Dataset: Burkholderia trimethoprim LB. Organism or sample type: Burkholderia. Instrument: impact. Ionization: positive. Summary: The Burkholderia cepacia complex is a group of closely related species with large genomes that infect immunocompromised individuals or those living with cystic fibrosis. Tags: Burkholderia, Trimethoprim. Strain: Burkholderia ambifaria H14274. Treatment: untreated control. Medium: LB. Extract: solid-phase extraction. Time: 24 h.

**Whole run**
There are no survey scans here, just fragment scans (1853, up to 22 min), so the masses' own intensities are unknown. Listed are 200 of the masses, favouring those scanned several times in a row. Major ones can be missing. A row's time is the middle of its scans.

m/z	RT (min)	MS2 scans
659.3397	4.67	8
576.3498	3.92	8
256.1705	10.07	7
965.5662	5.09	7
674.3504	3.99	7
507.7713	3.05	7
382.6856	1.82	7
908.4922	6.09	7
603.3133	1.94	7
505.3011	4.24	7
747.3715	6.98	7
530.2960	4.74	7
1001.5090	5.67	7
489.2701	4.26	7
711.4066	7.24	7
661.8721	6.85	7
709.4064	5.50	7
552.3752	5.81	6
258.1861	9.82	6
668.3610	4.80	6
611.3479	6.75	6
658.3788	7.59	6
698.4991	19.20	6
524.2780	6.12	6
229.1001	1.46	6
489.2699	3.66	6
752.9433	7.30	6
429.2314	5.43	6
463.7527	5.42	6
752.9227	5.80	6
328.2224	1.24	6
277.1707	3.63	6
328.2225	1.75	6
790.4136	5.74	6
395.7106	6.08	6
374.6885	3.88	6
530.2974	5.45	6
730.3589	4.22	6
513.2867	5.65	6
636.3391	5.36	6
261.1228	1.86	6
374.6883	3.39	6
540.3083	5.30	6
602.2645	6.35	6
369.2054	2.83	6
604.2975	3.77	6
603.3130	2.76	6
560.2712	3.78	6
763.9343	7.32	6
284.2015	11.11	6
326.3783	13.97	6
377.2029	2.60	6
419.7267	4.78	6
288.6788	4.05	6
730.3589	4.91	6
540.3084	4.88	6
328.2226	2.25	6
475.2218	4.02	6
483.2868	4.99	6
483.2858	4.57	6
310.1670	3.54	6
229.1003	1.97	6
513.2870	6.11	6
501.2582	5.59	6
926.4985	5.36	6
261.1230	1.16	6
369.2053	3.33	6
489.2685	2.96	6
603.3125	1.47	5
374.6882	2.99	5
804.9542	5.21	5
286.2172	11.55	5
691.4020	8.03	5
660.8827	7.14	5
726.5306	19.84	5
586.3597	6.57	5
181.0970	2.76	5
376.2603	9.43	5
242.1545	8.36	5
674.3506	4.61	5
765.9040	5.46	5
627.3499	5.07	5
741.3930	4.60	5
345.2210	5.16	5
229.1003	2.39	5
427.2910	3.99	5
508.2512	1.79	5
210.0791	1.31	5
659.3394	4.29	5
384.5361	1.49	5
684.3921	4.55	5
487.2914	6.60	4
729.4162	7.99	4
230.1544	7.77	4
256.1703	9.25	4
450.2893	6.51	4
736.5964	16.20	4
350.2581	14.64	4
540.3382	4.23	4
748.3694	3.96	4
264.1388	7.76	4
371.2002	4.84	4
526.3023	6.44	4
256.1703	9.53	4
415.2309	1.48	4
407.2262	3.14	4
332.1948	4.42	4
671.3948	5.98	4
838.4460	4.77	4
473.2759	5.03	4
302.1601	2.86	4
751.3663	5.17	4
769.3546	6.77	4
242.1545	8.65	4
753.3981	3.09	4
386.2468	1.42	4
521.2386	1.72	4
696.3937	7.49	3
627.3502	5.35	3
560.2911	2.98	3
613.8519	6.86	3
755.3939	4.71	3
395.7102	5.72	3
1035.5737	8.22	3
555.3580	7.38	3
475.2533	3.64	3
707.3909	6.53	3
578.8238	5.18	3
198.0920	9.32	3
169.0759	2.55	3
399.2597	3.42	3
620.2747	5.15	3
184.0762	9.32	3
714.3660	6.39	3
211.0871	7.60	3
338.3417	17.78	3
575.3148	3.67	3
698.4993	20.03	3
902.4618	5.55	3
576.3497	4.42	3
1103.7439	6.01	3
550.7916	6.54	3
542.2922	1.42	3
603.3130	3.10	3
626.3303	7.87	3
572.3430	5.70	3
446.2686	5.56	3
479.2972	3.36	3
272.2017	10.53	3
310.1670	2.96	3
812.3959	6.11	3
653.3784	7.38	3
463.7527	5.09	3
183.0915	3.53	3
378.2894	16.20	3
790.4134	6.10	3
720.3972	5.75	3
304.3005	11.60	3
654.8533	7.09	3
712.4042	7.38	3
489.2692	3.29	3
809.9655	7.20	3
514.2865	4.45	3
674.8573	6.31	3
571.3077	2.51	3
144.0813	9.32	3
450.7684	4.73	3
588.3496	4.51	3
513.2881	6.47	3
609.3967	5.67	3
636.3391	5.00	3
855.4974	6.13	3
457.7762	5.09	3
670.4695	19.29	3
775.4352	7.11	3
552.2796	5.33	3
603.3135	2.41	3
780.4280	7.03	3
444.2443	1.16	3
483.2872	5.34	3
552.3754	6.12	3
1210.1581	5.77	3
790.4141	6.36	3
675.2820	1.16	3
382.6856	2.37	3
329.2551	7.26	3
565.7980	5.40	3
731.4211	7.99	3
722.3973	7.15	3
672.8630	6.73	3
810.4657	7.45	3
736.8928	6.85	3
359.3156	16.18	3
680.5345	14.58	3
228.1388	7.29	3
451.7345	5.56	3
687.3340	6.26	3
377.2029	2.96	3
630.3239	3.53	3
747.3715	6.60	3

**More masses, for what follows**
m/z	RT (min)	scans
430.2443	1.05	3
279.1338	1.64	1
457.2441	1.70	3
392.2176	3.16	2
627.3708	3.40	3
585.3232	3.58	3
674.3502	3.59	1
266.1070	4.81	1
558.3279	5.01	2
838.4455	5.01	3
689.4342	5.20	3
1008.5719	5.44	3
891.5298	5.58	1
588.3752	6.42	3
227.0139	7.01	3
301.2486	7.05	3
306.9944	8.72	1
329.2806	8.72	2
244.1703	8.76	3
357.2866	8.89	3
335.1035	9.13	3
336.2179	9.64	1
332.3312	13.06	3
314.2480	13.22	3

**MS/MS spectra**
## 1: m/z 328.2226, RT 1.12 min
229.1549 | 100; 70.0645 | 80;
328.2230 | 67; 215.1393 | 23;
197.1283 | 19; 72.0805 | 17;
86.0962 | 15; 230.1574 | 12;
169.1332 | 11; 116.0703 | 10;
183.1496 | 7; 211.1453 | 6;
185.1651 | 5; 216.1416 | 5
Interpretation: Tentatively Diprotin B, CC(C)CC(NC(=O)C1CCCN1C(=O)C(N)C(C)C)C(=O)O or a related isomer (C16H29N3O4, [M+H]+).
Assigned peaks:
  70.0645 = C4H8N+
  72.0805 = C4H10N+
  86.0962 = C5H12N+
  116.0703 = C5H10NO2+
  169.1332 = C9H17N2O+ loss of C7H13NO3
  185.1651 = C10H21N2O+ loss of C6H9NO3
  197.1283 = C10H17N2O2+ loss of C6H13NO2
  211.1453 = C11H19N2O2+ loss of C5H11NO2
  215.1393 = C10H19N2O3+ loss of C6H11NO
  229.1549 = C11H21N2O3+ loss of C5H9NO
  328.2230 = C16H30N3O4+ (precursor)
Structure candidates for C16H29N3O4 [M+H]+, most likely first:
  0.30 Diprotin B, CC(C)CC(NC(=O)C1CCCN1C(=O)C(N)C(C)C)C(=O)O
  0.11 CCC(C)C(NC(=O)C1CCCN1C(=O)C(N)C(C)C)C(=O)O
  0.59 other

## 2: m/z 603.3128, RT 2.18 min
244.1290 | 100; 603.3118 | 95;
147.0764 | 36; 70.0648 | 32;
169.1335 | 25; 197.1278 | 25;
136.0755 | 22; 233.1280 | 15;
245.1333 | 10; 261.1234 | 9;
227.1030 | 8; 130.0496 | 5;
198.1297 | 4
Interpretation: Likely CC(C)C(N)C(=O)N1CCCC1C(=O)NC(Cc1ccc(O)cc1)C(=O)N1CCCC1C(=O)NC(CCC(N)=O)C(=O)O or a close isomer (C29H42N6O8, [M+H]+).
Assigned peaks:
  70.0648 = C4H8N+
  130.0496 = C5H8NO3+
  136.0755 = C8H10NO+
  147.0764 = C5H11N2O3+
  169.1335 = C9H17N2O+
  197.1278 = C10H17N2O2+
  233.1280 = C13H17N2O2+
  244.1290 = C10H18N3O4+
  261.1234 = C14H17N2O3+
  603.3118 = C29H43N6O8+ (precursor)

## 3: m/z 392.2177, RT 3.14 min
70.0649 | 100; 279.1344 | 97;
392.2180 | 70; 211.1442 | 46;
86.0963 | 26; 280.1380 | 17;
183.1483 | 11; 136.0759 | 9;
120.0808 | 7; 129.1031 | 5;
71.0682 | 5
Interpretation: Tentatively Ile-Pro-Tyr, CCC(C)C(N)C(=O)N1CCCC1C(=O)NC(Cc1ccc(O)cc1)C(=O)O or a related isomer (C20H29N3O5, [M+H]+).
Assigned peaks:
  70.0649 = C4H8N+
  86.0963 = C5H12N+
  120.0808 = C8H10N+
  129.1031 = C6H13N2O+
  136.0759 = C8H10NO+
  211.1442 = C11H19N2O2+ loss of C9H11NO3
  279.1344 = C14H19N2O4+ loss of C6H11NO
  392.2180 = C20H30N3O5+ (precursor)
Structure candidates for C20H29N3O5 [M+H]+, most likely first:
  0.29 Ile-Pro-Tyr, CCC(C)C(N)C(=O)N1CCCC1C(=O)NC(Cc1ccc(O)cc1)C(=O)O
  0.15 Leu-Pro-Tyr, CC(C)CC(N)C(=O)N1CCCC1C(=O)NC(Cc1ccc(O)cc1)C(=O)O
  0.56 other

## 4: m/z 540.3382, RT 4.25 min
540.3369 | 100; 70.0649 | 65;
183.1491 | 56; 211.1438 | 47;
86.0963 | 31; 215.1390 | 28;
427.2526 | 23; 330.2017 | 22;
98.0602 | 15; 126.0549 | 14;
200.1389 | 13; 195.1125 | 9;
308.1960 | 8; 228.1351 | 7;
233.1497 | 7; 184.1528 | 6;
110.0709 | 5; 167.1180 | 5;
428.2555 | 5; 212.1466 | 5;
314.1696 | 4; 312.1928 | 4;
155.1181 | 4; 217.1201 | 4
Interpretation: Tentatively CCC(C)C(N)C(=O)N1CCCC1C(=O)N1CCCC1C(=O)NC(CC(C)C)C(=O)NC(C(=O)O)C(C)O or a related isomer (C26H45N5O7, [M+H]+). Class: Polypeptides.
Assigned peaks:
  70.0649 = C4H8N+
  86.0963 = C5H12N+
  98.0602 = C5H8NO+
  110.0709 = C5H8N3+
  126.0549 = C6H8NO2+
  155.1181 = C8H15N2O+
  167.1180 = C9H15N2O+
  195.1125 = C10H15N2O2+
  200.1389 = C9H18N3O2+
  211.1438 = C11H19N2O2+
  215.1390 = C10H19N2O3+
  217.1201 = C9H17N2O4+
  228.1351 = C10H18N3O3+
  233.1497 = C10H21N2O4+
  308.1960 = C16H26N3O3+
  312.1928 = C15H26N3O4+
  330.2017 = C15H28N3O5+
  427.2526 = C20H35N4O6+ loss of C6H11NO
  540.3369 = C26H46N5O7+ (precursor)
Structure candidates for C26H45N5O7 [M+H]+, most likely first:
  0.28 CCC(C)C(N)C(=O)N1CCCC1C(=O)N1CCCC1C(=O)NC(CC(C)C)C(=O)NC(C(=O)O)C(C)O
  0.03 CCC(C)C(N)C(=O)N1CCCC1C(=O)N1CCCC1C(=O)NC(C(=O)NC(C(=O)O)C(C)O)C(C)CC (in silico)
  0.03 CC(C)CC(N)C(=O)N1CCCC1C(=O)N1CCCC1C(=O)NC(CC(C)C)C(=O)NC(C(=O)O)C(C)O (in silico)
  0.66 other

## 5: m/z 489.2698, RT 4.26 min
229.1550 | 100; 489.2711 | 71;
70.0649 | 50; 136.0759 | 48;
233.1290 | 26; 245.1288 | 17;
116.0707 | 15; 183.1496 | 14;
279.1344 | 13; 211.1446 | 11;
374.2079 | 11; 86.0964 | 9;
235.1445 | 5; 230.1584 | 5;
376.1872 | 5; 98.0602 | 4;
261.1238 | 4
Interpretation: Tentatively CC(C)CC(N)C(=O)N1CCCC1C(=O)NC(Cc1ccc(O)cc1)C(=O)N1CCCC1C(=O)O or a related isomer (C25H36N4O6, [M+H]+). Class: Polypeptides.
Assigned peaks:
  70.0649 = C4H8N+
  86.0964 = C5H12N+
  98.0602 = C5H8NO+
  116.0707 = C5H10NO2+
  136.0759 = C8H10NO+
  211.1446 = C11H19N2O2+
  229.1550 = C11H21N2O3+
  233.1290 = C13H17N2O2+
  235.1445 = C13H19N2O2+
  245.1288 = C14H17N2O2+
  261.1238 = C14H17N2O3+
  279.1344 = C14H19N2O4+
  374.2079 = C20H28N3O4+ loss of C5H9NO2
  376.1872 = C19H26N3O5+ loss of C6H11NO
  489.2711 = C25H37N4O6+ (precursor)
Structure candidates for C25H36N4O6 [M+H]+, most likely first:
  0.11 CC(C)CC(N)C(=O)N1CCCC1C(=O)NC(Cc1ccc(O)cc1)C(=O)N1CCCC1C(=O)O
  0.89 other

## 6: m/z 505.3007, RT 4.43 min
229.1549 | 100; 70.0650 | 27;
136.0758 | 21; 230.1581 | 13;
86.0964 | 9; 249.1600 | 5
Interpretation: Tentatively CCC(C)C(NC(=O)C1CCCN1C(=O)C(NC(=O)C(N)Cc1ccc(O)cc1)C(C)CC)C(=O)O or a related isomer (C26H40N4O6, [M+H]+).
Assigned peaks:
  70.0650 = C4H8N+
  86.0964 = C5H12N+
  136.0758 = C8H10NO+
  229.1549 = C11H21N2O3+
  249.1600 = C14H21N2O2+

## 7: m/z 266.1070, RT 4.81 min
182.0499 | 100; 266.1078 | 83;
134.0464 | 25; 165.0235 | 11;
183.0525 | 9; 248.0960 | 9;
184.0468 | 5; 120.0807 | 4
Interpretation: Likely CSc1nc(NCC=C(C)CO)c2[nH]cnc2n1 (C11H15N5OS, [M+H]+).
Assigned peaks:
  120.0807 = C8H10N+ loss of C3H6N4OS
  134.0464 = C5H4N5+ loss of C6H12OS
  165.0235 = C6H5N4S+ (*c1nc(SC)nc2nc[nH]c12)
  182.0499 = C6H8N5S+ (*Nc1nc(SC)nc2nc[nH]c12)
  248.0960 = C11H14N5S+ loss of H2O
  266.1078 = C11H16N5OS+ (precursor)
Structure candidates for C11H15N5OS [M+H]+, most likely first:
  0.73 CSc1nc(NCC=C(C)CO)c2[nH]cnc2n1
  0.27 other

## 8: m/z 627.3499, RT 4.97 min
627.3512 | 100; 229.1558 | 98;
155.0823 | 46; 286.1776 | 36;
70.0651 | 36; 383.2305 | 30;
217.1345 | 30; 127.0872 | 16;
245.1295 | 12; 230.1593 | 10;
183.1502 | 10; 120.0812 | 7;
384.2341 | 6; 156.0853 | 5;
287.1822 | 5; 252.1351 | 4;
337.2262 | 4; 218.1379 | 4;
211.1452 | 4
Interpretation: Likely Isoleucine, L-prolyl-phenylalanyl-prolylglycyl-prolyl-, CCC(C)C(NC(=O)C1CCCN1C(=O)CNC(=O)C1CCCN1C(=O)C(Cc1ccccc1)NC(=O)C1CCCN1)C(=O)O or a close isomer (C32H46N6O7, [M+H]+).
Assigned peaks:
  70.0651 = C4H8N+
  120.0812 = C8H10N+
  127.0872 = C6H11N2O+
  155.0823 = C7H11N2O2+
  211.1452 = C11H19N2O2+
  217.1345 = C13H17N2O+
  229.1558 = C11H21N2O3+
  245.1295 = C14H17N2O2+
  252.1351 = C12H18N3O3+
  286.1776 = C13H24N3O4+
  383.2305 = C18H31N4O5+
  627.3512 = C32H47N6O7+ (precursor)

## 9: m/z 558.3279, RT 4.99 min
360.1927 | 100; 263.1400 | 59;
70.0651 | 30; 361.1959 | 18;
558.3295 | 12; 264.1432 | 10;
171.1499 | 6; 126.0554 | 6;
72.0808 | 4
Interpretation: Tentatively CC(C)C(N)C(=O)NC(C(=O)N1CCCC1C(=O)N1CCCC1C(=O)NC(Cc1ccccc1)C(=O)O)C(C)C or a related isomer (C29H43N5O6, [M+H]+).
Assigned peaks:
  70.0651 = C4H8N+
  72.0808 = C4H10N+
  126.0554 = C6H8NO2+
  171.1499 = C9H19N2O+
  263.1400 = C14H19N2O3+
  360.1927 = C19H26N3O4+ loss of C10H18N2O2
  558.3295 = C29H44N5O6+ (precursor)

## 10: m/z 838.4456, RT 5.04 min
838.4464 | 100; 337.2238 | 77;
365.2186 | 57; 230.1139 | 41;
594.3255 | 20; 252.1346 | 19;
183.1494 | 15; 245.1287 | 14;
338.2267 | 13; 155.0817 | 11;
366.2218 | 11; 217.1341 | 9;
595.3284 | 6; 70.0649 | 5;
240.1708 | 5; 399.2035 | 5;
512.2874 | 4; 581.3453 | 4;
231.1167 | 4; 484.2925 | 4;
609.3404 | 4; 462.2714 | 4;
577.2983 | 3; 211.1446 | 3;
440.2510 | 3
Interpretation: Tentatively CCC(C)C(NC(=O)C1CCCN1C(=O)CNC(=O)C1CCCN1C(=O)C(Cc1ccccc1)NC(=O)C1CCCN1)C(=O)N1CCCC1C(=O)NC(CC(N)=O)C(=O)O or a related isomer (C41H59N9O10, [M+H]+).
Assigned peaks:
  70.0649 = C4H8N+
  155.0817 = C7H11N2O2+
  211.1446 = C11H19N2O2+
  217.1341 = C13H17N2O+
  240.1708 = C12H22N3O2+
  245.1287 = C14H17N2O2+
  252.1346 = C12H18N3O3+
  838.4464 = C41H60N9O10+ (precursor)

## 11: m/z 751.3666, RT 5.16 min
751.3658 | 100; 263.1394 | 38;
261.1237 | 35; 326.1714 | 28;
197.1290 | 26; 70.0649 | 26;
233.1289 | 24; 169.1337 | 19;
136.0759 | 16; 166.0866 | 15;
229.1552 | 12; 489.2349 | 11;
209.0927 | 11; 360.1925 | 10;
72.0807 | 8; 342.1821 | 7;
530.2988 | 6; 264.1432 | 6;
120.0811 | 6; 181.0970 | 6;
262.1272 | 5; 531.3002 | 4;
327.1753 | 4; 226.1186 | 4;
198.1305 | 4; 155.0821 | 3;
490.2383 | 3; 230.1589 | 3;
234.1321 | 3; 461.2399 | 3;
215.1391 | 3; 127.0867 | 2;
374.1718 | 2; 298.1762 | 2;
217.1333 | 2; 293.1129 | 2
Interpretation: Likely CC(C)C(NC(=O)C1CCCN1C(=O)C(N)Cc1ccc(O)cc1)C(=O)NC(CCC(=O)O)C(=O)N1CCCC1C(=O)NC(Cc1ccccc1)C(=O)O or a close isomer (C38H50N6O10, [M+H]+).
Assigned peaks:
  70.0649 = C4H8N+
  72.0807 = C4H10N+
  120.0811 = C8H10N+
  127.0867 = C6H11N2O+
  136.0759 = C8H10NO+
  155.0821 = C7H11N2O2+
  166.0866 = C9H12NO2+
  169.1337 = C9H17N2O+
  181.0970 = C9H13N2O2+
  197.1290 = C10H17N2O2+
  209.0927 = C10H13N2O3+
  215.1391 = C10H19N2O3+
  217.1333 = C13H17N2O+
  226.1186 = C10H16N3O3+
  229.1552 = C11H21N2O3+
  233.1289 = C13H17N2O2+
  261.1237 = C14H17N2O3+
  263.1394 = C14H19N2O3+
  298.1762 = C14H24N3O4+
  326.1714 = C15H24N3O5+
  342.1821 = C19H24N3O3+
  360.1925 = C19H26N3O4+
  374.1718 = C19H24N3O5+
  489.2349 = C24H33N4O7+
  751.3658 = C38H51N6O10+ (precursor)

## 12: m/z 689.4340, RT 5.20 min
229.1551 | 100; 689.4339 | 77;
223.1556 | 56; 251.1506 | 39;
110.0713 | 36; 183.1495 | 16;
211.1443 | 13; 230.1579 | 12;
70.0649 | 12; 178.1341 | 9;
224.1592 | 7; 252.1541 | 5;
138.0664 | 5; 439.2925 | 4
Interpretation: Tentatively CC(C)CC(NC(=O)C1CCCN1C(=O)C(CC(C)C)NC(=O)C1CCCN1C(=O)C(CC(C)C)NC(=O)C(N)Cc1cnc[nH]1)C(=O)O or a related isomer (C34H56N8O7, [M+H]+).
Assigned peaks:
  70.0649 = C4H8N+
  110.0713 = C5H8N3+
  138.0664 = C6H8N3O+
  178.1341 = C10H16N3+
  211.1443 = C11H19N2O2+
  229.1551 = C11H21N2O3+
  689.4339 = C34H57N8O7+ (precursor)
Structure candidates for C34H56N8O7 [M+H]+, most likely first:
  0.31 CC(C)CC(NC(=O)C1CCCN1C(=O)C(CC(C)C)NC(=O)C1CCCN1C(=O)C(CC(C)C)NC(=O)C(N)Cc1cnc[nH]1)C(=O)O
  0.04 CC(C)CC(N)C(=O)NC(Cc1cnc[nH]1)C(=O)NC(CC(C)C)C(=O)N1CCCC1C(=O)NC(CC(C)C)C(=O)N1CCCC1C(=O)O
  0.65 other

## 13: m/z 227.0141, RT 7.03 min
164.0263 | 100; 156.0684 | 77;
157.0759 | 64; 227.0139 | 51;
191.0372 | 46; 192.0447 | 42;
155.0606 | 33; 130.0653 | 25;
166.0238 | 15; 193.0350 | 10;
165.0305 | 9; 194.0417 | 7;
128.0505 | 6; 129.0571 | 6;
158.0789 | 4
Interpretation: Likely aminopyrrolnitrin, Nc1c(Cl)cccc1-c1c[nH]cc1Cl (C10H8Cl2N2, [M+H]+).
Assigned peaks:
  128.0505 = C9H6N+ loss of CH3Cl2N
  130.0653 = C9H8N+ loss of CHCl2N
  157.0759 = C10H9N2+ loss of Cl2
  164.0263 = C9H7ClN+ loss of CH2ClN
  191.0372 = C10H8ClN2+ loss of HCl
  192.0447 = C10H9ClN2+•
  227.0139 = C10H9Cl2N2+ (precursor)
Structure candidates for C10H8Cl2N2 [M+H]+, most likely first:
  0.72 aminopyrrolnitrin, Nc1c(Cl)cccc1-c1c[nH]cc1Cl
  0.28 other

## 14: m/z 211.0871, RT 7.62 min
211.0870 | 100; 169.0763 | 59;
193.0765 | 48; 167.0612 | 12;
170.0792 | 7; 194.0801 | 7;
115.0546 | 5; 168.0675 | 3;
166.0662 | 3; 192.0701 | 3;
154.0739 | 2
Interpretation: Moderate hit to 1-acetyl beta carboline, CC(=O)c1nccc2c1[nH]c1ccccc12; C13H10N2O as [M+H]+. The formula is firmer than the structure.
Assigned peaks:
  166.0662 = C12H8N+ loss of CH3NO
  167.0612 = C11H7N2+ loss of C2H4O
  169.0763 = C11H9N2+ loss of C2H2O
  193.0765 = C13H9N2+ loss of H2O
  211.0870 = C13H11N2O+ (precursor)

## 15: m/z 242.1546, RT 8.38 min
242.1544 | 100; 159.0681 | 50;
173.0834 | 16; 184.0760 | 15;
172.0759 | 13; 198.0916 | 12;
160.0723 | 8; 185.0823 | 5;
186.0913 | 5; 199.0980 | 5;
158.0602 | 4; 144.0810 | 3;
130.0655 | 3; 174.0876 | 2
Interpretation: Neutral formula C16H19NO ([M+H]+); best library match 2-(hept-2-en-1-yl)quinolin-4(1H)-one, SMILES CCCCC=CCc1cc(=O)c2ccccc2[nH]1.
Assigned peaks:
  130.0655 = C9H8N+ loss of C7H12O
  144.0810 = C10H10N+ loss of C6H10O
  158.0602 = C10H8NO+ (*Cc1cc(=O)c2ccccc2[nH]1)
  159.0681 = C10H9NO+•
  172.0759 = C11H10NO+ loss of C5H10
  173.0834 = C11H11NO+•
  184.0760 = C12H10NO+ (*C=CCc1cc(=O)c2ccccc2[nH]1)
  186.0913 = C12H12NO+ (*C=CCc1cc(=O)c2ccccc2[nH]1)
  198.0916 = C13H12NO+ loss of C3H8
  242.1544 = C16H20NO+ (precursor)

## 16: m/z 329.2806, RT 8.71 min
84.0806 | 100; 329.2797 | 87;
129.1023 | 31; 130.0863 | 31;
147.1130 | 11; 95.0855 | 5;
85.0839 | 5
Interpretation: Tentatively Lauroyl Lysine, CCCCCCCCCCCC(=O)NCCCCC(N)C(=O)O or a related isomer (C18H36N2O3, [M+H]+).
Assigned peaks:
  84.0806 = C5H10N+
  95.0855 = C7H11+
  129.1023 = C6H13N2O+
  130.0863 = C6H12NO2+ loss of C12H25NO
  147.1130 = C6H15N2O2+ loss of C12H22O
  329.2797 = C18H37N2O3+ (precursor)

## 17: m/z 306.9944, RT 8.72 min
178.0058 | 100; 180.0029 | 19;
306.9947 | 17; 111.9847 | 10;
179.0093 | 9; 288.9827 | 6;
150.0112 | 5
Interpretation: Tentatively O=C(O)c1csc(C(=O)c2c[nH]c3ccc(Cl)cc23)n1 or a related isomer (C13H7ClN2O3S, [M+H]+).
Assigned peaks:
  111.9847 = C4H2NOS+ loss of C9H6ClNO2
  150.0112 = C8H5ClN+ loss of C5H3NO3S
  178.0058 = C9H5ClNO+ loss of C4H3NO2S
  288.9827 = C13H6ClN2O2S+ loss of H2O
  306.9947 = C13H8ClN2O3S+ (precursor)
Structure candidates for C13H7ClN2O3S [M+H]+, most likely first:
  0.35 O=C(O)c1csc(C(=O)c2c[nH]c3ccc(Cl)cc23)n1
  0.06 O=C(O)c1csc(C(=O)c2c[nH]c3cccc(Cl)c23)n1 (in silico)
  0.04 O=C(O)c1csc(C(=O)c2c[nH]c3c(Cl)cccc23)n1 (in silico)
  0.55 other

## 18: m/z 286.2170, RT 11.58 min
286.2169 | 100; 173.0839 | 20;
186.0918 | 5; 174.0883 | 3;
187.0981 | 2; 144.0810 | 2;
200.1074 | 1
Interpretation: Likely HMNQ, CCCCCCCCCc1[nH]c2ccccc2c(=O)c1C (C19H27NO, [M+H]+).
Assigned peaks:
  144.0810 = C10H10N+ loss of C9H18O
  173.0839 = C11H11NO+•
  186.0918 = C12H12NO+ (*CCc1[nH]c2ccccc2c(=O)c1C)
  200.1074 = C13H14NO+ (*CCCc1[nH]c2ccccc2c(=O)c1C)
  286.2169 = C19H28NO+ (precursor)
Structure candidates for C19H27NO [M+H]+, most likely first:
  0.81 HMNQ, CCCCCCCCCc1[nH]c2ccccc2c(=O)c1C
  0.19 other

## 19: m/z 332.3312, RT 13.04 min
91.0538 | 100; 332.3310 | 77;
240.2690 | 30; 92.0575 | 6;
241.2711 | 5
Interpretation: [M]+ of C23H42N: Benzyl-dimethyl-tetradecylammonium, CCCCCCCCCCCCCC[N+](C)(C)Cc1ccccc1, or an isomer much like it.
Assigned peaks:
  91.0538 = C7H7+
  240.2690 = C16H34N+ loss of C7H8
  332.3310 = C23H42N+ (precursor)

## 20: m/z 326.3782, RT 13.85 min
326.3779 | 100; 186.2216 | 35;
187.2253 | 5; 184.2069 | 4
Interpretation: [M]+ of C22H48N: Didecyl-dimethylammonium, CCCCCCCCCC[N+](C)(C)CCCCCCCCCC, or an isomer much like it.
Assigned peaks:
  184.2069 = C12H26N+ loss of C10H22
  186.2216 = C12H28N+ loss of C10H20
  326.3779 = C22H48N+ (precursor)

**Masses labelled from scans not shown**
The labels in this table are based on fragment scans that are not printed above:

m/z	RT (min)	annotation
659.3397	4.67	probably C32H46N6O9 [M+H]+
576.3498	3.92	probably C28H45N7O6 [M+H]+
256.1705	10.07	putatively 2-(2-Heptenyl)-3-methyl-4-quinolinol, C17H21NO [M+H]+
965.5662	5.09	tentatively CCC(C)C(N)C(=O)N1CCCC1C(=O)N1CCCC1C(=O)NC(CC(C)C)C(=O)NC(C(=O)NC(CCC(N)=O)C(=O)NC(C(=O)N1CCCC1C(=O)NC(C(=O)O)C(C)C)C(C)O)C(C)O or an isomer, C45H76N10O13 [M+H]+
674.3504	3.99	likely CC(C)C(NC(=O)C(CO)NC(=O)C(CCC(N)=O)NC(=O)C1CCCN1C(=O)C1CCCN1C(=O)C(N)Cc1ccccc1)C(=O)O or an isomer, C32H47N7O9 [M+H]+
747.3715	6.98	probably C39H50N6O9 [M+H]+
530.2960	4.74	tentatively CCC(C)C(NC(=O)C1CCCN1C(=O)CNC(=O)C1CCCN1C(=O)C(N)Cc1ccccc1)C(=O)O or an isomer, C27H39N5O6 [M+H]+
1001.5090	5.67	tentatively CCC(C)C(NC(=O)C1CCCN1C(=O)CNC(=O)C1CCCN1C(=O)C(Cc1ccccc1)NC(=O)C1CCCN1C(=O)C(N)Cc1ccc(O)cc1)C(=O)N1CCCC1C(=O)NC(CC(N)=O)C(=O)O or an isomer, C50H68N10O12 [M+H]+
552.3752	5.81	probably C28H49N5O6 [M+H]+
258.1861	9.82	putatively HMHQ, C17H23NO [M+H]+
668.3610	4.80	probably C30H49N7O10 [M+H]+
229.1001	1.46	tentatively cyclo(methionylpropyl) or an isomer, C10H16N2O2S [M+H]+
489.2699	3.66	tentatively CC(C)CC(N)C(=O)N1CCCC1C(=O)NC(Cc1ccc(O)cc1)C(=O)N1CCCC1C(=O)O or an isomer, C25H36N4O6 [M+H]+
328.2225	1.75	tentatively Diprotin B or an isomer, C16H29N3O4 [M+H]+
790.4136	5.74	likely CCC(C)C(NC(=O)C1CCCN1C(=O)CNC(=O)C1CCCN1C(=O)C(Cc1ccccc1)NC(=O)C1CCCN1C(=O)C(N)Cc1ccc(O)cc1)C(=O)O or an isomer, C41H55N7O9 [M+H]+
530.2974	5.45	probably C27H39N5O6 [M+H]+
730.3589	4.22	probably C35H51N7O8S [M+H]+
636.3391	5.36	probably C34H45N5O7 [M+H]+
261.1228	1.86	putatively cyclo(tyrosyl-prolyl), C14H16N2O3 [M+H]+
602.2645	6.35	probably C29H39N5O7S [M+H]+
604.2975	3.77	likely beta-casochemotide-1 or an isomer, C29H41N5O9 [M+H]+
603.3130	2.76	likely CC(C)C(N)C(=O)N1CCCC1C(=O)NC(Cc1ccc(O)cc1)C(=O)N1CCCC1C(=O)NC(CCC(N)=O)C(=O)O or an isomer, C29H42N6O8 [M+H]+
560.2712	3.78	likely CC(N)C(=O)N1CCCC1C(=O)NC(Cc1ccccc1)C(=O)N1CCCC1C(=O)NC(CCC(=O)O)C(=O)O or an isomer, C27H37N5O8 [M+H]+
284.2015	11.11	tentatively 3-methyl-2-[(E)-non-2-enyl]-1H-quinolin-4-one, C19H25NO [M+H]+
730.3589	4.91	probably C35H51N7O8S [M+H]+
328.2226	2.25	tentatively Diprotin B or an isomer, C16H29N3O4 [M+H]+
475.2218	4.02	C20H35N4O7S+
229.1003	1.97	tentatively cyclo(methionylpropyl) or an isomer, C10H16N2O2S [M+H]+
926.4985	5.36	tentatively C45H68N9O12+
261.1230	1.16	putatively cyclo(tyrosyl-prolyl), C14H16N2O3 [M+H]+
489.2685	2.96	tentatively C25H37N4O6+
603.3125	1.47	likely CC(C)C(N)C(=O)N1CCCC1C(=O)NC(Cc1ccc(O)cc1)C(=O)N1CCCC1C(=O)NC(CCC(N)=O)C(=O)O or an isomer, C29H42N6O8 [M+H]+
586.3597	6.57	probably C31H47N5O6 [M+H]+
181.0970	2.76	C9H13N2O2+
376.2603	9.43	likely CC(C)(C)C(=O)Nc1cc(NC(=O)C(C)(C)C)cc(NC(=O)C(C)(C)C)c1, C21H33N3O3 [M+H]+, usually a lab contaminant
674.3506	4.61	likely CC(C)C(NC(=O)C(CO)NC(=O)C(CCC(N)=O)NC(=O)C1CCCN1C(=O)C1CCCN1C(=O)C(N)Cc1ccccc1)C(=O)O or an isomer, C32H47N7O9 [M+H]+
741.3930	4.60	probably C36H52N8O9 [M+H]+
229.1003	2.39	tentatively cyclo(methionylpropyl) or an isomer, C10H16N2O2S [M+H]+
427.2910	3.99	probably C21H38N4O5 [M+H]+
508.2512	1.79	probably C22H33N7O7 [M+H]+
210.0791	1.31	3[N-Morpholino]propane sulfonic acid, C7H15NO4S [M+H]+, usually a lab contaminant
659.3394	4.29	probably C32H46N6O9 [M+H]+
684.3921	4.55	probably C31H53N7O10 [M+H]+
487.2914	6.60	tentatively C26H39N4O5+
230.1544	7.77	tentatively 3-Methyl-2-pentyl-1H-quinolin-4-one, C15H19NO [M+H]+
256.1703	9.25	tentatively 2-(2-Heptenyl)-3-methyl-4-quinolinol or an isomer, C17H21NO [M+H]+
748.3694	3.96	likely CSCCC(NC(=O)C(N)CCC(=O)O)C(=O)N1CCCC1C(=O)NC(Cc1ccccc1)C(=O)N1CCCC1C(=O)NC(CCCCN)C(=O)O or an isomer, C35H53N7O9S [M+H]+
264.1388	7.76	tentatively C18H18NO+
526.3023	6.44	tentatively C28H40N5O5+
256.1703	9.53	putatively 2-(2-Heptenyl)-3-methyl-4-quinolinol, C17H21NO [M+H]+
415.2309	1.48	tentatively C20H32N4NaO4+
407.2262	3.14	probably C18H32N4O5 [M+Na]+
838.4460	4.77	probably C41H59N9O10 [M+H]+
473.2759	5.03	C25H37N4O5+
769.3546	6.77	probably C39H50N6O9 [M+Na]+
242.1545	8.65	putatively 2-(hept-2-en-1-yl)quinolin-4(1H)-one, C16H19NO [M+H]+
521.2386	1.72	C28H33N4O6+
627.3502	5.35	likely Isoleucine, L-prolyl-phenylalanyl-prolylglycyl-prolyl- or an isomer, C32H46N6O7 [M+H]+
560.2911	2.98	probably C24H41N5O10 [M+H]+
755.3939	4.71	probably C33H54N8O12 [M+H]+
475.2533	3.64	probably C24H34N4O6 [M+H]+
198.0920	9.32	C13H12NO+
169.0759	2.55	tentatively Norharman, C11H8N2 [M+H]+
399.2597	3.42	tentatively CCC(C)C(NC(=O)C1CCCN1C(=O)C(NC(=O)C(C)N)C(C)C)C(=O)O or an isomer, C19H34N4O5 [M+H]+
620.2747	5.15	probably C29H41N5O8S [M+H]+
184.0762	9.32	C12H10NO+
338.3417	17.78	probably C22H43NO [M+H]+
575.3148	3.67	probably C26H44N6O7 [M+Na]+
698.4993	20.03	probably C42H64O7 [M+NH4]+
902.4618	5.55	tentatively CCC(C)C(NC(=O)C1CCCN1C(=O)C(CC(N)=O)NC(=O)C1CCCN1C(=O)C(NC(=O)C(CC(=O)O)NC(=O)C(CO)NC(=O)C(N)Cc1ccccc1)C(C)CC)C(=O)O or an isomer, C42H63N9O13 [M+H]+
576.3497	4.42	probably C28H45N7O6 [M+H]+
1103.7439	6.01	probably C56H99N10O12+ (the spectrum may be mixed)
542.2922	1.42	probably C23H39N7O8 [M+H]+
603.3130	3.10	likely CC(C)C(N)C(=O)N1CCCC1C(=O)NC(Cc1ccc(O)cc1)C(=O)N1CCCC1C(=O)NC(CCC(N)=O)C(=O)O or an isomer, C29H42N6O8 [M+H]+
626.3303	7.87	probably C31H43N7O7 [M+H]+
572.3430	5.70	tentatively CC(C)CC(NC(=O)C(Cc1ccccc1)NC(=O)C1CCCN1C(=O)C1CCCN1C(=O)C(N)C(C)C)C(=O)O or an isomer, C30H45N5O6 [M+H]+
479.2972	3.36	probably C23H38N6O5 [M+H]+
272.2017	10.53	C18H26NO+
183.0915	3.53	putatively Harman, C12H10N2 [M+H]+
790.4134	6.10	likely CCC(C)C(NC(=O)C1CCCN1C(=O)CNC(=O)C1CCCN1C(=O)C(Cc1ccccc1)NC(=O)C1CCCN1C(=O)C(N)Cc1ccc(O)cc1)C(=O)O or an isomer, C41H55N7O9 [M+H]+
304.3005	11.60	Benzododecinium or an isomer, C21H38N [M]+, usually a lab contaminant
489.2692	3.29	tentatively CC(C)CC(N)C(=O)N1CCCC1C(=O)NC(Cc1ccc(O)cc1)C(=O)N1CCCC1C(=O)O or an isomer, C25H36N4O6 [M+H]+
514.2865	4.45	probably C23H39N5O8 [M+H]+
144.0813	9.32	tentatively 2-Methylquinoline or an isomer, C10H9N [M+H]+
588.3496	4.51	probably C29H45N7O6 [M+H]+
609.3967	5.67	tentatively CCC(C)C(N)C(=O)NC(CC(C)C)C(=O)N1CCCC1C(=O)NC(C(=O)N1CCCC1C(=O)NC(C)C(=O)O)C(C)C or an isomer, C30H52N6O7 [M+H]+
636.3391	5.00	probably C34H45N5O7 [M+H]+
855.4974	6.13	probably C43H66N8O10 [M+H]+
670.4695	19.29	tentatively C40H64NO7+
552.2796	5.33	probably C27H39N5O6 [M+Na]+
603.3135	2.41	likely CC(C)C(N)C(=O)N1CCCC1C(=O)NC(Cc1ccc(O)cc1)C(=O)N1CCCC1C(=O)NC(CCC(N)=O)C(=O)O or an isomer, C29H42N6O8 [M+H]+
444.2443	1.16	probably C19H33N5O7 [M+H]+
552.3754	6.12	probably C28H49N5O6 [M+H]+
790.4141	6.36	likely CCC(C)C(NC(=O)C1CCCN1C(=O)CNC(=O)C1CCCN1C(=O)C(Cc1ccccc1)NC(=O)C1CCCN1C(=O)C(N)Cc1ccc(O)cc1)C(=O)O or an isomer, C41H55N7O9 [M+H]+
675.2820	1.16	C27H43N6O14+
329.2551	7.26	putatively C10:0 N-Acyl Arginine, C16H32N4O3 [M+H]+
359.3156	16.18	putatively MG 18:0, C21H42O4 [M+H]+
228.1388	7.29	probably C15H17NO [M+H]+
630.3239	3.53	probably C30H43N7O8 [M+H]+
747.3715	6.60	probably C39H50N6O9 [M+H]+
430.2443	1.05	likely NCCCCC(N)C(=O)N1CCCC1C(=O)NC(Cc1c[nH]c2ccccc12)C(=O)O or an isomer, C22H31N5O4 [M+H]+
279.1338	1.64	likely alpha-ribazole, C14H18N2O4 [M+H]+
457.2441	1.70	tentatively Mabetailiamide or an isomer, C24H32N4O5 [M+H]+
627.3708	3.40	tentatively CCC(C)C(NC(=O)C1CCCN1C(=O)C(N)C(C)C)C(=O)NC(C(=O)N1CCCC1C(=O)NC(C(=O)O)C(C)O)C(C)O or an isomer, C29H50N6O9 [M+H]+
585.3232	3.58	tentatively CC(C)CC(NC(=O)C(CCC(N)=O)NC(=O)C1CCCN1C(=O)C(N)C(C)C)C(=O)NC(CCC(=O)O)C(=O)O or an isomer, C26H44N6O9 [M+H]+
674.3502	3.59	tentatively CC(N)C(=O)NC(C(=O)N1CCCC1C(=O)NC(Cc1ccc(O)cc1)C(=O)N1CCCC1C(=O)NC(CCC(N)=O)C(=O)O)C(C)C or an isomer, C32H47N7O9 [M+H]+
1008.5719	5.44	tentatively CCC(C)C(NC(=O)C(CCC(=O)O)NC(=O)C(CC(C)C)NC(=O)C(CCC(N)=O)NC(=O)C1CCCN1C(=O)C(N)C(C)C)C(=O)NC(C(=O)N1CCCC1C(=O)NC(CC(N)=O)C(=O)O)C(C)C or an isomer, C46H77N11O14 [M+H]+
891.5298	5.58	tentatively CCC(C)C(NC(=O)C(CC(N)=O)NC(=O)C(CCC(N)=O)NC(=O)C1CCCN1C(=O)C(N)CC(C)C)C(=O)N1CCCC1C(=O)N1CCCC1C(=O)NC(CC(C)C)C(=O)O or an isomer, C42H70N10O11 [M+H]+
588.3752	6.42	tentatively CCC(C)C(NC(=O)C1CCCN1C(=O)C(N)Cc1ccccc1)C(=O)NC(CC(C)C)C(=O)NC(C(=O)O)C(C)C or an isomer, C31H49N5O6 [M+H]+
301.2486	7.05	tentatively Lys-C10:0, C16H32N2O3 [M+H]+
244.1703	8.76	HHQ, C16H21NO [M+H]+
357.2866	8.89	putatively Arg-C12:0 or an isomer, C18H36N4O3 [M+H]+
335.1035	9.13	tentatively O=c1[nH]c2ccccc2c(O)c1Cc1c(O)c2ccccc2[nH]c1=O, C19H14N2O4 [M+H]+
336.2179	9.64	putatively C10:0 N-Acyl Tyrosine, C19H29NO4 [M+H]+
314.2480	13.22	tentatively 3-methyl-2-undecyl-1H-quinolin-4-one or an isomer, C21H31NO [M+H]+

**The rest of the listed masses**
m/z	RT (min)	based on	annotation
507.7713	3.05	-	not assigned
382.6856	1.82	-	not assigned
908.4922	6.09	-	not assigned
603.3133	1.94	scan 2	likely CC(C)C(N)C(=O)N1CCCC1C(=O)NC(Cc1ccc(O)cc1)C(=O)N1CCCC1C(=O)NC(CCC(N)=O)C(=O)O or an isomer, C29H42N6O8 [M+H]+
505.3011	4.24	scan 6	tentatively CCC(C)C(NC(=O)C1CCCN1C(=O)C(NC(=O)C(N)Cc1ccc(O)cc1)C(C)CC)C(=O)O or an isomer, C26H40N4O6 [M+H]+
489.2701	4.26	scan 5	tentatively CC(C)CC(N)C(=O)N1CCCC1C(=O)NC(Cc1ccc(O)cc1)C(=O)N1CCCC1C(=O)O or an isomer, C25H36N4O6 [M+H]+
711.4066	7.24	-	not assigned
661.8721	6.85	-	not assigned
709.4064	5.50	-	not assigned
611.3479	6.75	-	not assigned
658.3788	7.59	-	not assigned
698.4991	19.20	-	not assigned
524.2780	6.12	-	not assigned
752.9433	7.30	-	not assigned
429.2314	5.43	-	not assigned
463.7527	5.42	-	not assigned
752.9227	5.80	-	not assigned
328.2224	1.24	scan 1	tentatively Diprotin B or an isomer, C16H29N3O4 [M+H]+
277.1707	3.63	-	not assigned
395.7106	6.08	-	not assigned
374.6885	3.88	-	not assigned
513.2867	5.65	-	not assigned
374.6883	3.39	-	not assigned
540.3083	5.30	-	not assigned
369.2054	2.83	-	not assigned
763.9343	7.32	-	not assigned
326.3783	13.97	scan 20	Didecyl-dimethylammonium or an isomer, C22H48N [M]+, usually a lab contaminant
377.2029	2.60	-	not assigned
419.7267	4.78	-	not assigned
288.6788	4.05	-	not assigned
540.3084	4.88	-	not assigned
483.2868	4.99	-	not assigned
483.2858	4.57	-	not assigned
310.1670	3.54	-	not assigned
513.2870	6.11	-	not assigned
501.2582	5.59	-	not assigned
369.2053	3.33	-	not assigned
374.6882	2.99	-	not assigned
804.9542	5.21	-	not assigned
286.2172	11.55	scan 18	likely HMNQ, C19H27NO [M+H]+
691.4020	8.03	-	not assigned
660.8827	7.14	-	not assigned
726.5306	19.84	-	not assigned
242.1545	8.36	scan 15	putatively 2-(hept-2-en-1-yl)quinolin-4(1H)-one, C16H19NO [M+H]+
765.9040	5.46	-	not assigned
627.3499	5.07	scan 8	likely Isoleucine, L-prolyl-phenylalanyl-prolylglycyl-prolyl- or an isomer, C32H46N6O7 [M+H]+
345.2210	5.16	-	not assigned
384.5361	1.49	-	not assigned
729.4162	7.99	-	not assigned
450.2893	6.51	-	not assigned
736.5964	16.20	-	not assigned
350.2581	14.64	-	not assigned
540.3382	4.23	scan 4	tentatively CCC(C)C(N)C(=O)N1CCCC1C(=O)N1CCCC1C(=O)NC(CC(C)C)C(=O)NC(C(=O)O)C(C)O or an isomer, C26H45N5O7 [M+H]+
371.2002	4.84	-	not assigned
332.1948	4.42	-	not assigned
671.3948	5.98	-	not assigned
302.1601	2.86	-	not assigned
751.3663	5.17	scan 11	likely CC(C)C(NC(=O)C1CCCN1C(=O)C(N)Cc1ccc(O)cc1)C(=O)NC(CCC(=O)O)C(=O)N1CCCC1C(=O)NC(Cc1ccccc1)C(=O)O or an isomer, C38H50N6O10 [M+H]+
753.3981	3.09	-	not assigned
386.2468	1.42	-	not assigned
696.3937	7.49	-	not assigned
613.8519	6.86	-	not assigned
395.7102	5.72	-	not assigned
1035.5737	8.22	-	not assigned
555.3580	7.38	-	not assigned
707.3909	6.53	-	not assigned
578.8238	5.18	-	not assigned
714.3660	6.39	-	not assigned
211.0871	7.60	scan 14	tentatively 1-acetyl beta carboline or an isomer, C13H10N2O [M+H]+
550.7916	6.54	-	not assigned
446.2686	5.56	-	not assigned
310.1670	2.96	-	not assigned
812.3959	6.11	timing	probably [M+Na]+ of the molecule that gives 790.4134 (C41H55N7O9)
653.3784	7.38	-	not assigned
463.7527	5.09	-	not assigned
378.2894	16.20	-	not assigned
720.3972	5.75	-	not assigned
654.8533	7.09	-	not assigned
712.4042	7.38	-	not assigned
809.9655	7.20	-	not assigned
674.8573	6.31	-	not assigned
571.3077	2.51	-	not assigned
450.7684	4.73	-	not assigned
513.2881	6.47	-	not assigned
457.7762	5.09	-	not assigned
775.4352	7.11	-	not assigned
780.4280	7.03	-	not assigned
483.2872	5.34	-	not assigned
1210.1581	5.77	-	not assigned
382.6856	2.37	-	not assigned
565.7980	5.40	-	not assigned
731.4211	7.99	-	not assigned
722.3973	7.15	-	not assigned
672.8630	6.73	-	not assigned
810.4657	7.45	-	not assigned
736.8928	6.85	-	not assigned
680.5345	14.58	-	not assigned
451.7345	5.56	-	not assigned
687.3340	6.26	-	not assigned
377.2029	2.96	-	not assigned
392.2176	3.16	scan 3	tentatively Ile-Pro-Tyr or an isomer, C20H29N3O5 [M+H]+
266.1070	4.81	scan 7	likely CSc1nc(NCC=C(C)CO)c2[nH]cnc2n1, C11H15N5OS [M+H]+
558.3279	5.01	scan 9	tentatively CC(C)C(N)C(=O)NC(C(=O)N1CCCC1C(=O)N1CCCC1C(=O)NC(Cc1ccccc1)C(=O)O)C(C)C or an isomer, C29H43N5O6 [M+H]+
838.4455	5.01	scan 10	tentatively CCC(C)C(NC(=O)C1CCCN1C(=O)CNC(=O)C1CCCN1C(=O)C(Cc1ccccc1)NC(=O)C1CCCN1)C(=O)N1CCCC1C(=O)NC(CC(N)=O)C(=O)O or an isomer, C41H59N9O10 [M+H]+
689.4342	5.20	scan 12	tentatively CC(C)CC(NC(=O)C1CCCN1C(=O)C(CC(C)C)NC(=O)C1CCCN1C(=O)C(CC(C)C)NC(=O)C(N)Cc1cnc[nH]1)C(=O)O or an isomer, C34H56N8O7 [M+H]+
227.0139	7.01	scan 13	likely aminopyrrolnitrin, C10H8Cl2N2 [M+H]+
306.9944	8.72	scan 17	tentatively O=C(O)c1csc(C(=O)c2c[nH]c3ccc(Cl)cc23)n1 or an isomer, C13H7ClN2O3S [M+H]+
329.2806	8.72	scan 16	tentatively Lauroyl Lysine or an isomer, C18H36N2O3 [M+H]+
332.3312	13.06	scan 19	Benzyl-dimethyl-tetradecylammonium or an isomer, C23H42N [M]+, usually a lab contaminant

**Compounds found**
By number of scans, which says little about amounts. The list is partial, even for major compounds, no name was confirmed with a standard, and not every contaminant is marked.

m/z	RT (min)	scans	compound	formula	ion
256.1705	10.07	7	putatively 2-(2-Heptenyl)-3-methyl-4-quinolinol	C17H21NO	[M+H]+
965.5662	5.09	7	tentatively CCC(C)C(N)C(=O)N1CCCC1C(=O)N1CCCC1C(=O)NC(CC(C)C)C(=O)NC(C(=O)NC(CCC(N)=O)C(=O)NC(C(=O)N1CCCC1C(=O)NC(C(=O)O)C(C)C)C(C)O)C(C)O or an isomer	C45H76N10O13	[M+H]+
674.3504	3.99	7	likely CC(C)C(NC(=O)C(CO)NC(=O)C(CCC(N)=O)NC(=O)C1CCCN1C(=O)C1CCCN1C(=O)C(N)Cc1ccccc1)C(=O)O or an isomer	C32H47N7O9	[M+H]+
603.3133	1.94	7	likely CC(C)C(N)C(=O)N1CCCC1C(=O)NC(Cc1ccc(O)cc1)C(=O)N1CCCC1C(=O)NC(CCC(N)=O)C(=O)O or an isomer	C29H42N6O8	[M+H]+
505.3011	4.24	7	tentatively CCC(C)C(NC(=O)C1CCCN1C(=O)C(NC(=O)C(N)Cc1ccc(O)cc1)C(C)CC)C(=O)O or an isomer	C26H40N4O6	[M+H]+
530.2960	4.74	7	tentatively CCC(C)C(NC(=O)C1CCCN1C(=O)CNC(=O)C1CCCN1C(=O)C(N)Cc1ccccc1)C(=O)O or an isomer	C27H39N5O6	[M+H]+
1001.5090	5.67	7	tentatively CCC(C)C(NC(=O)C1CCCN1C(=O)CNC(=O)C1CCCN1C(=O)C(Cc1ccccc1)NC(=O)C1CCCN1C(=O)C(N)Cc1ccc(O)cc1)C(=O)N1CCCC1C(=O)NC(CC(N)=O)C(=O)O or an isomer	C50H68N10O12	[M+H]+
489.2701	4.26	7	tentatively CC(C)CC(N)C(=O)N1CCCC1C(=O)NC(Cc1ccc(O)cc1)C(=O)N1CCCC1C(=O)O or an isomer	C25H36N4O6	[M+H]+
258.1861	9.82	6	putatively HMHQ	C17H23NO	[M+H]+
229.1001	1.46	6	tentatively cyclo(methionylpropyl) or an isomer	C10H16N2O2S	[M+H]+
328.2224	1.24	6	tentatively Diprotin B or an isomer	C16H29N3O4	[M+H]+
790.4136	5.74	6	likely CCC(C)C(NC(=O)C1CCCN1C(=O)CNC(=O)C1CCCN1C(=O)C(Cc1ccccc1)NC(=O)C1CCCN1C(=O)C(N)Cc1ccc(O)cc1)C(=O)O or an isomer	C41H55N7O9	[M+H]+
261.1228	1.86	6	putatively cyclo(tyrosyl-prolyl)	C14H16N2O3	[M+H]+
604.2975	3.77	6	likely beta-casochemotide-1 or an isomer	C29H41N5O9	[M+H]+
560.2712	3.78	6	likely CC(N)C(=O)N1CCCC1C(=O)NC(Cc1ccccc1)C(=O)N1CCCC1C(=O)NC(CCC(=O)O)C(=O)O or an isomer	C27H37N5O8	[M+H]+
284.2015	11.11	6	tentatively 3-methyl-2-[(E)-non-2-enyl]-1H-quinolin-4-one	C19H25NO	[M+H]+
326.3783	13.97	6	Didecyl-dimethylammonium or an isomer, usually a lab contaminant	C22H48N	[M]+
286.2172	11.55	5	likely HMNQ	C19H27NO	[M+H]+
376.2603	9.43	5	likely CC(C)(C)C(=O)Nc1cc(NC(=O)C(C)(C)C)cc(NC(=O)C(C)(C)C)c1, usually a lab contaminant	C21H33N3O3	[M+H]+
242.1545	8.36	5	putatively 2-(hept-2-en-1-yl)quinolin-4(1H)-one	C16H19NO	[M+H]+
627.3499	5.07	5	likely Isoleucine, L-prolyl-phenylalanyl-prolylglycyl-prolyl- or an isomer	C32H46N6O7	[M+H]+
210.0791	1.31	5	3[N-Morpholino]propane sulfonic acid, usually a lab contaminant	C7H15NO4S	[M+H]+
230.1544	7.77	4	tentatively 3-Methyl-2-pentyl-1H-quinolin-4-one	C15H19NO	[M+H]+
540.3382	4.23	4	tentatively CCC(C)C(N)C(=O)N1CCCC1C(=O)N1CCCC1C(=O)NC(CC(C)C)C(=O)NC(C(=O)O)C(C)O or an isomer	C26H45N5O7	[M+H]+
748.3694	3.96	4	likely CSCCC(NC(=O)C(N)CCC(=O)O)C(=O)N1CCCC1C(=O)NC(Cc1ccccc1)C(=O)N1CCCC1C(=O)NC(CCCCN)C(=O)O or an isomer	C35H53N7O9S	[M+H]+
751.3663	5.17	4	likely CC(C)C(NC(=O)C1CCCN1C(=O)C(N)Cc1ccc(O)cc1)C(=O)NC(CCC(=O)O)C(=O)N1CCCC1C(=O)NC(Cc1ccccc1)C(=O)O or an isomer	C38H50N6O10	[M+H]+
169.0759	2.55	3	tentatively Norharman	C11H8N2	[M+H]+
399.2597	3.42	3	tentatively CCC(C)C(NC(=O)C1CCCN1C(=O)C(NC(=O)C(C)N)C(C)C)C(=O)O or an isomer	C19H34N4O5	[M+H]+
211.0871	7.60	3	tentatively 1-acetyl beta carboline or an isomer	C13H10N2O	[M+H]+
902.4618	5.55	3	tentatively CCC(C)C(NC(=O)C1CCCN1C(=O)C(CC(N)=O)NC(=O)C1CCCN1C(=O)C(NC(=O)C(CC(=O)O)NC(=O)C(CO)NC(=O)C(N)Cc1ccccc1)C(C)CC)C(=O)O or an isomer	C42H63N9O13	[M+H]+
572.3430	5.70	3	tentatively CC(C)CC(NC(=O)C(Cc1ccccc1)NC(=O)C1CCCN1C(=O)C1CCCN1C(=O)C(N)C(C)C)C(=O)O or an isomer	C30H45N5O6	[M+H]+
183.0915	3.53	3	putatively Harman	C12H10N2	[M+H]+
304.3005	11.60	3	Benzododecinium or an isomer, usually a lab contaminant	C21H38N	[M]+
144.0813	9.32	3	tentatively 2-Methylquinoline or an isomer	C10H9N	[M+H]+
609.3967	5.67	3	tentatively CCC(C)C(N)C(=O)NC(CC(C)C)C(=O)N1CCCC1C(=O)NC(C(=O)N1CCCC1C(=O)NC(C)C(=O)O)C(C)C or an isomer	C30H52N6O7	[M+H]+
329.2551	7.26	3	putatively C10:0 N-Acyl Arginine	C16H32N4O3	[M+H]+
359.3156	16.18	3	putatively MG 18:0	C21H42O4	[M+H]+
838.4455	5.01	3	tentatively CCC(C)C(NC(=O)C1CCCN1C(=O)CNC(=O)C1CCCN1C(=O)C(Cc1ccccc1)NC(=O)C1CCCN1)C(=O)N1CCCC1C(=O)NC(CC(N)=O)C(=O)O or an isomer	C41H59N9O10	[M+H]+
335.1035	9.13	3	tentatively O=c1[nH]c2ccccc2c(O)c1Cc1c(O)c2ccccc2[nH]c1=O	C19H14N2O4	[M+H]+
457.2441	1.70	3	tentatively Mabetailiamide or an isomer	C24H32N4O5	[M+H]+
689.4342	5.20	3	tentatively CC(C)CC(NC(=O)C1CCCN1C(=O)C(CC(C)C)NC(=O)C1CCCN1C(=O)C(CC(C)C)NC(=O)C(N)Cc1cnc[nH]1)C(=O)O or an isomer	C34H56N8O7	[M+H]+
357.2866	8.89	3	putatively Arg-C12:0 or an isomer	C18H36N4O3	[M+H]+
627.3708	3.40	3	tentatively CCC(C)C(NC(=O)C1CCCN1C(=O)C(N)C(C)C)C(=O)NC(C(=O)N1CCCC1C(=O)NC(C(=O)O)C(C)O)C(C)O or an isomer	C29H50N6O9	[M+H]+
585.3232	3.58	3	tentatively CC(C)CC(NC(=O)C(CCC(N)=O)NC(=O)C1CCCN1C(=O)C(N)C(C)C)C(=O)NC(CCC(=O)O)C(=O)O or an isomer	C26H44N6O9	[M+H]+
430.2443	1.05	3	likely NCCCCC(N)C(=O)N1CCCC1C(=O)NC(Cc1c[nH]c2ccccc12)C(=O)O or an isomer	C22H31N5O4	[M+H]+
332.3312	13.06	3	Benzyl-dimethyl-tetradecylammonium or an isomer, usually a lab contaminant	C23H42N	[M]+
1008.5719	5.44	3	tentatively CCC(C)C(NC(=O)C(CCC(=O)O)NC(=O)C(CC(C)C)NC(=O)C(CCC(N)=O)NC(=O)C1CCCN1C(=O)C(N)C(C)C)C(=O)NC(C(=O)N1CCCC1C(=O)NC(CC(N)=O)C(=O)O)C(C)C or an isomer	C46H77N11O14	[M+H]+
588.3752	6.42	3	tentatively CCC(C)C(NC(=O)C1CCCN1C(=O)C(N)Cc1ccccc1)C(=O)NC(CC(C)C)C(=O)NC(C(=O)O)C(C)C or an isomer	C31H49N5O6	[M+H]+
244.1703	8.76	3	HHQ	C16H21NO	[M+H]+
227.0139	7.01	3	likely aminopyrrolnitrin	C10H8Cl2N2	[M+H]+
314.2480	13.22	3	tentatively 3-methyl-2-undecyl-1H-quinolin-4-one or an isomer	C21H31NO	[M+H]+
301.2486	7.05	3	tentatively Lys-C10:0	C16H32N2O3	[M+H]+
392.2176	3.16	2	tentatively Ile-Pro-Tyr or an isomer	C20H29N3O5	[M+H]+
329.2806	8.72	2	tentatively Lauroyl Lysine or an isomer	C18H36N2O3	[M+H]+
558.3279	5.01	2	tentatively CC(C)C(N)C(=O)NC(C(=O)N1CCCC1C(=O)N1CCCC1C(=O)NC(Cc1ccccc1)C(=O)O)C(C)C or an isomer	C29H43N5O6	[M+H]+
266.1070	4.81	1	likely CSc1nc(NCC=C(C)CO)c2[nH]cnc2n1	C11H15N5OS	[M+H]+
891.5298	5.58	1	tentatively CCC(C)C(NC(=O)C(CC(N)=O)NC(=O)C(CCC(N)=O)NC(=O)C1CCCN1C(=O)C(N)CC(C)C)C(=O)N1CCCC1C(=O)N1CCCC1C(=O)NC(CC(C)C)C(=O)O or an isomer	C42H70N10O11	[M+H]+
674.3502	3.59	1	tentatively CC(N)C(=O)NC(C(=O)N1CCCC1C(=O)NC(Cc1ccc(O)cc1)C(=O)N1CCCC1C(=O)NC(CCC(N)=O)C(=O)O)C(C)C or an isomer	C32H47N7O9	[M+H]+
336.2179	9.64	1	putatively C10:0 N-Acyl Tyrosine	C19H29NO4	[M+H]+
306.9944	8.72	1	tentatively O=C(O)c1csc(C(=O)c2c[nH]c3ccc(Cl)cc23)n1 or an isomer	C13H7ClN2O3S	[M+H]+
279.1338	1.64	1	likely alpha-ribazole	C14H18N2O4	[M+H]+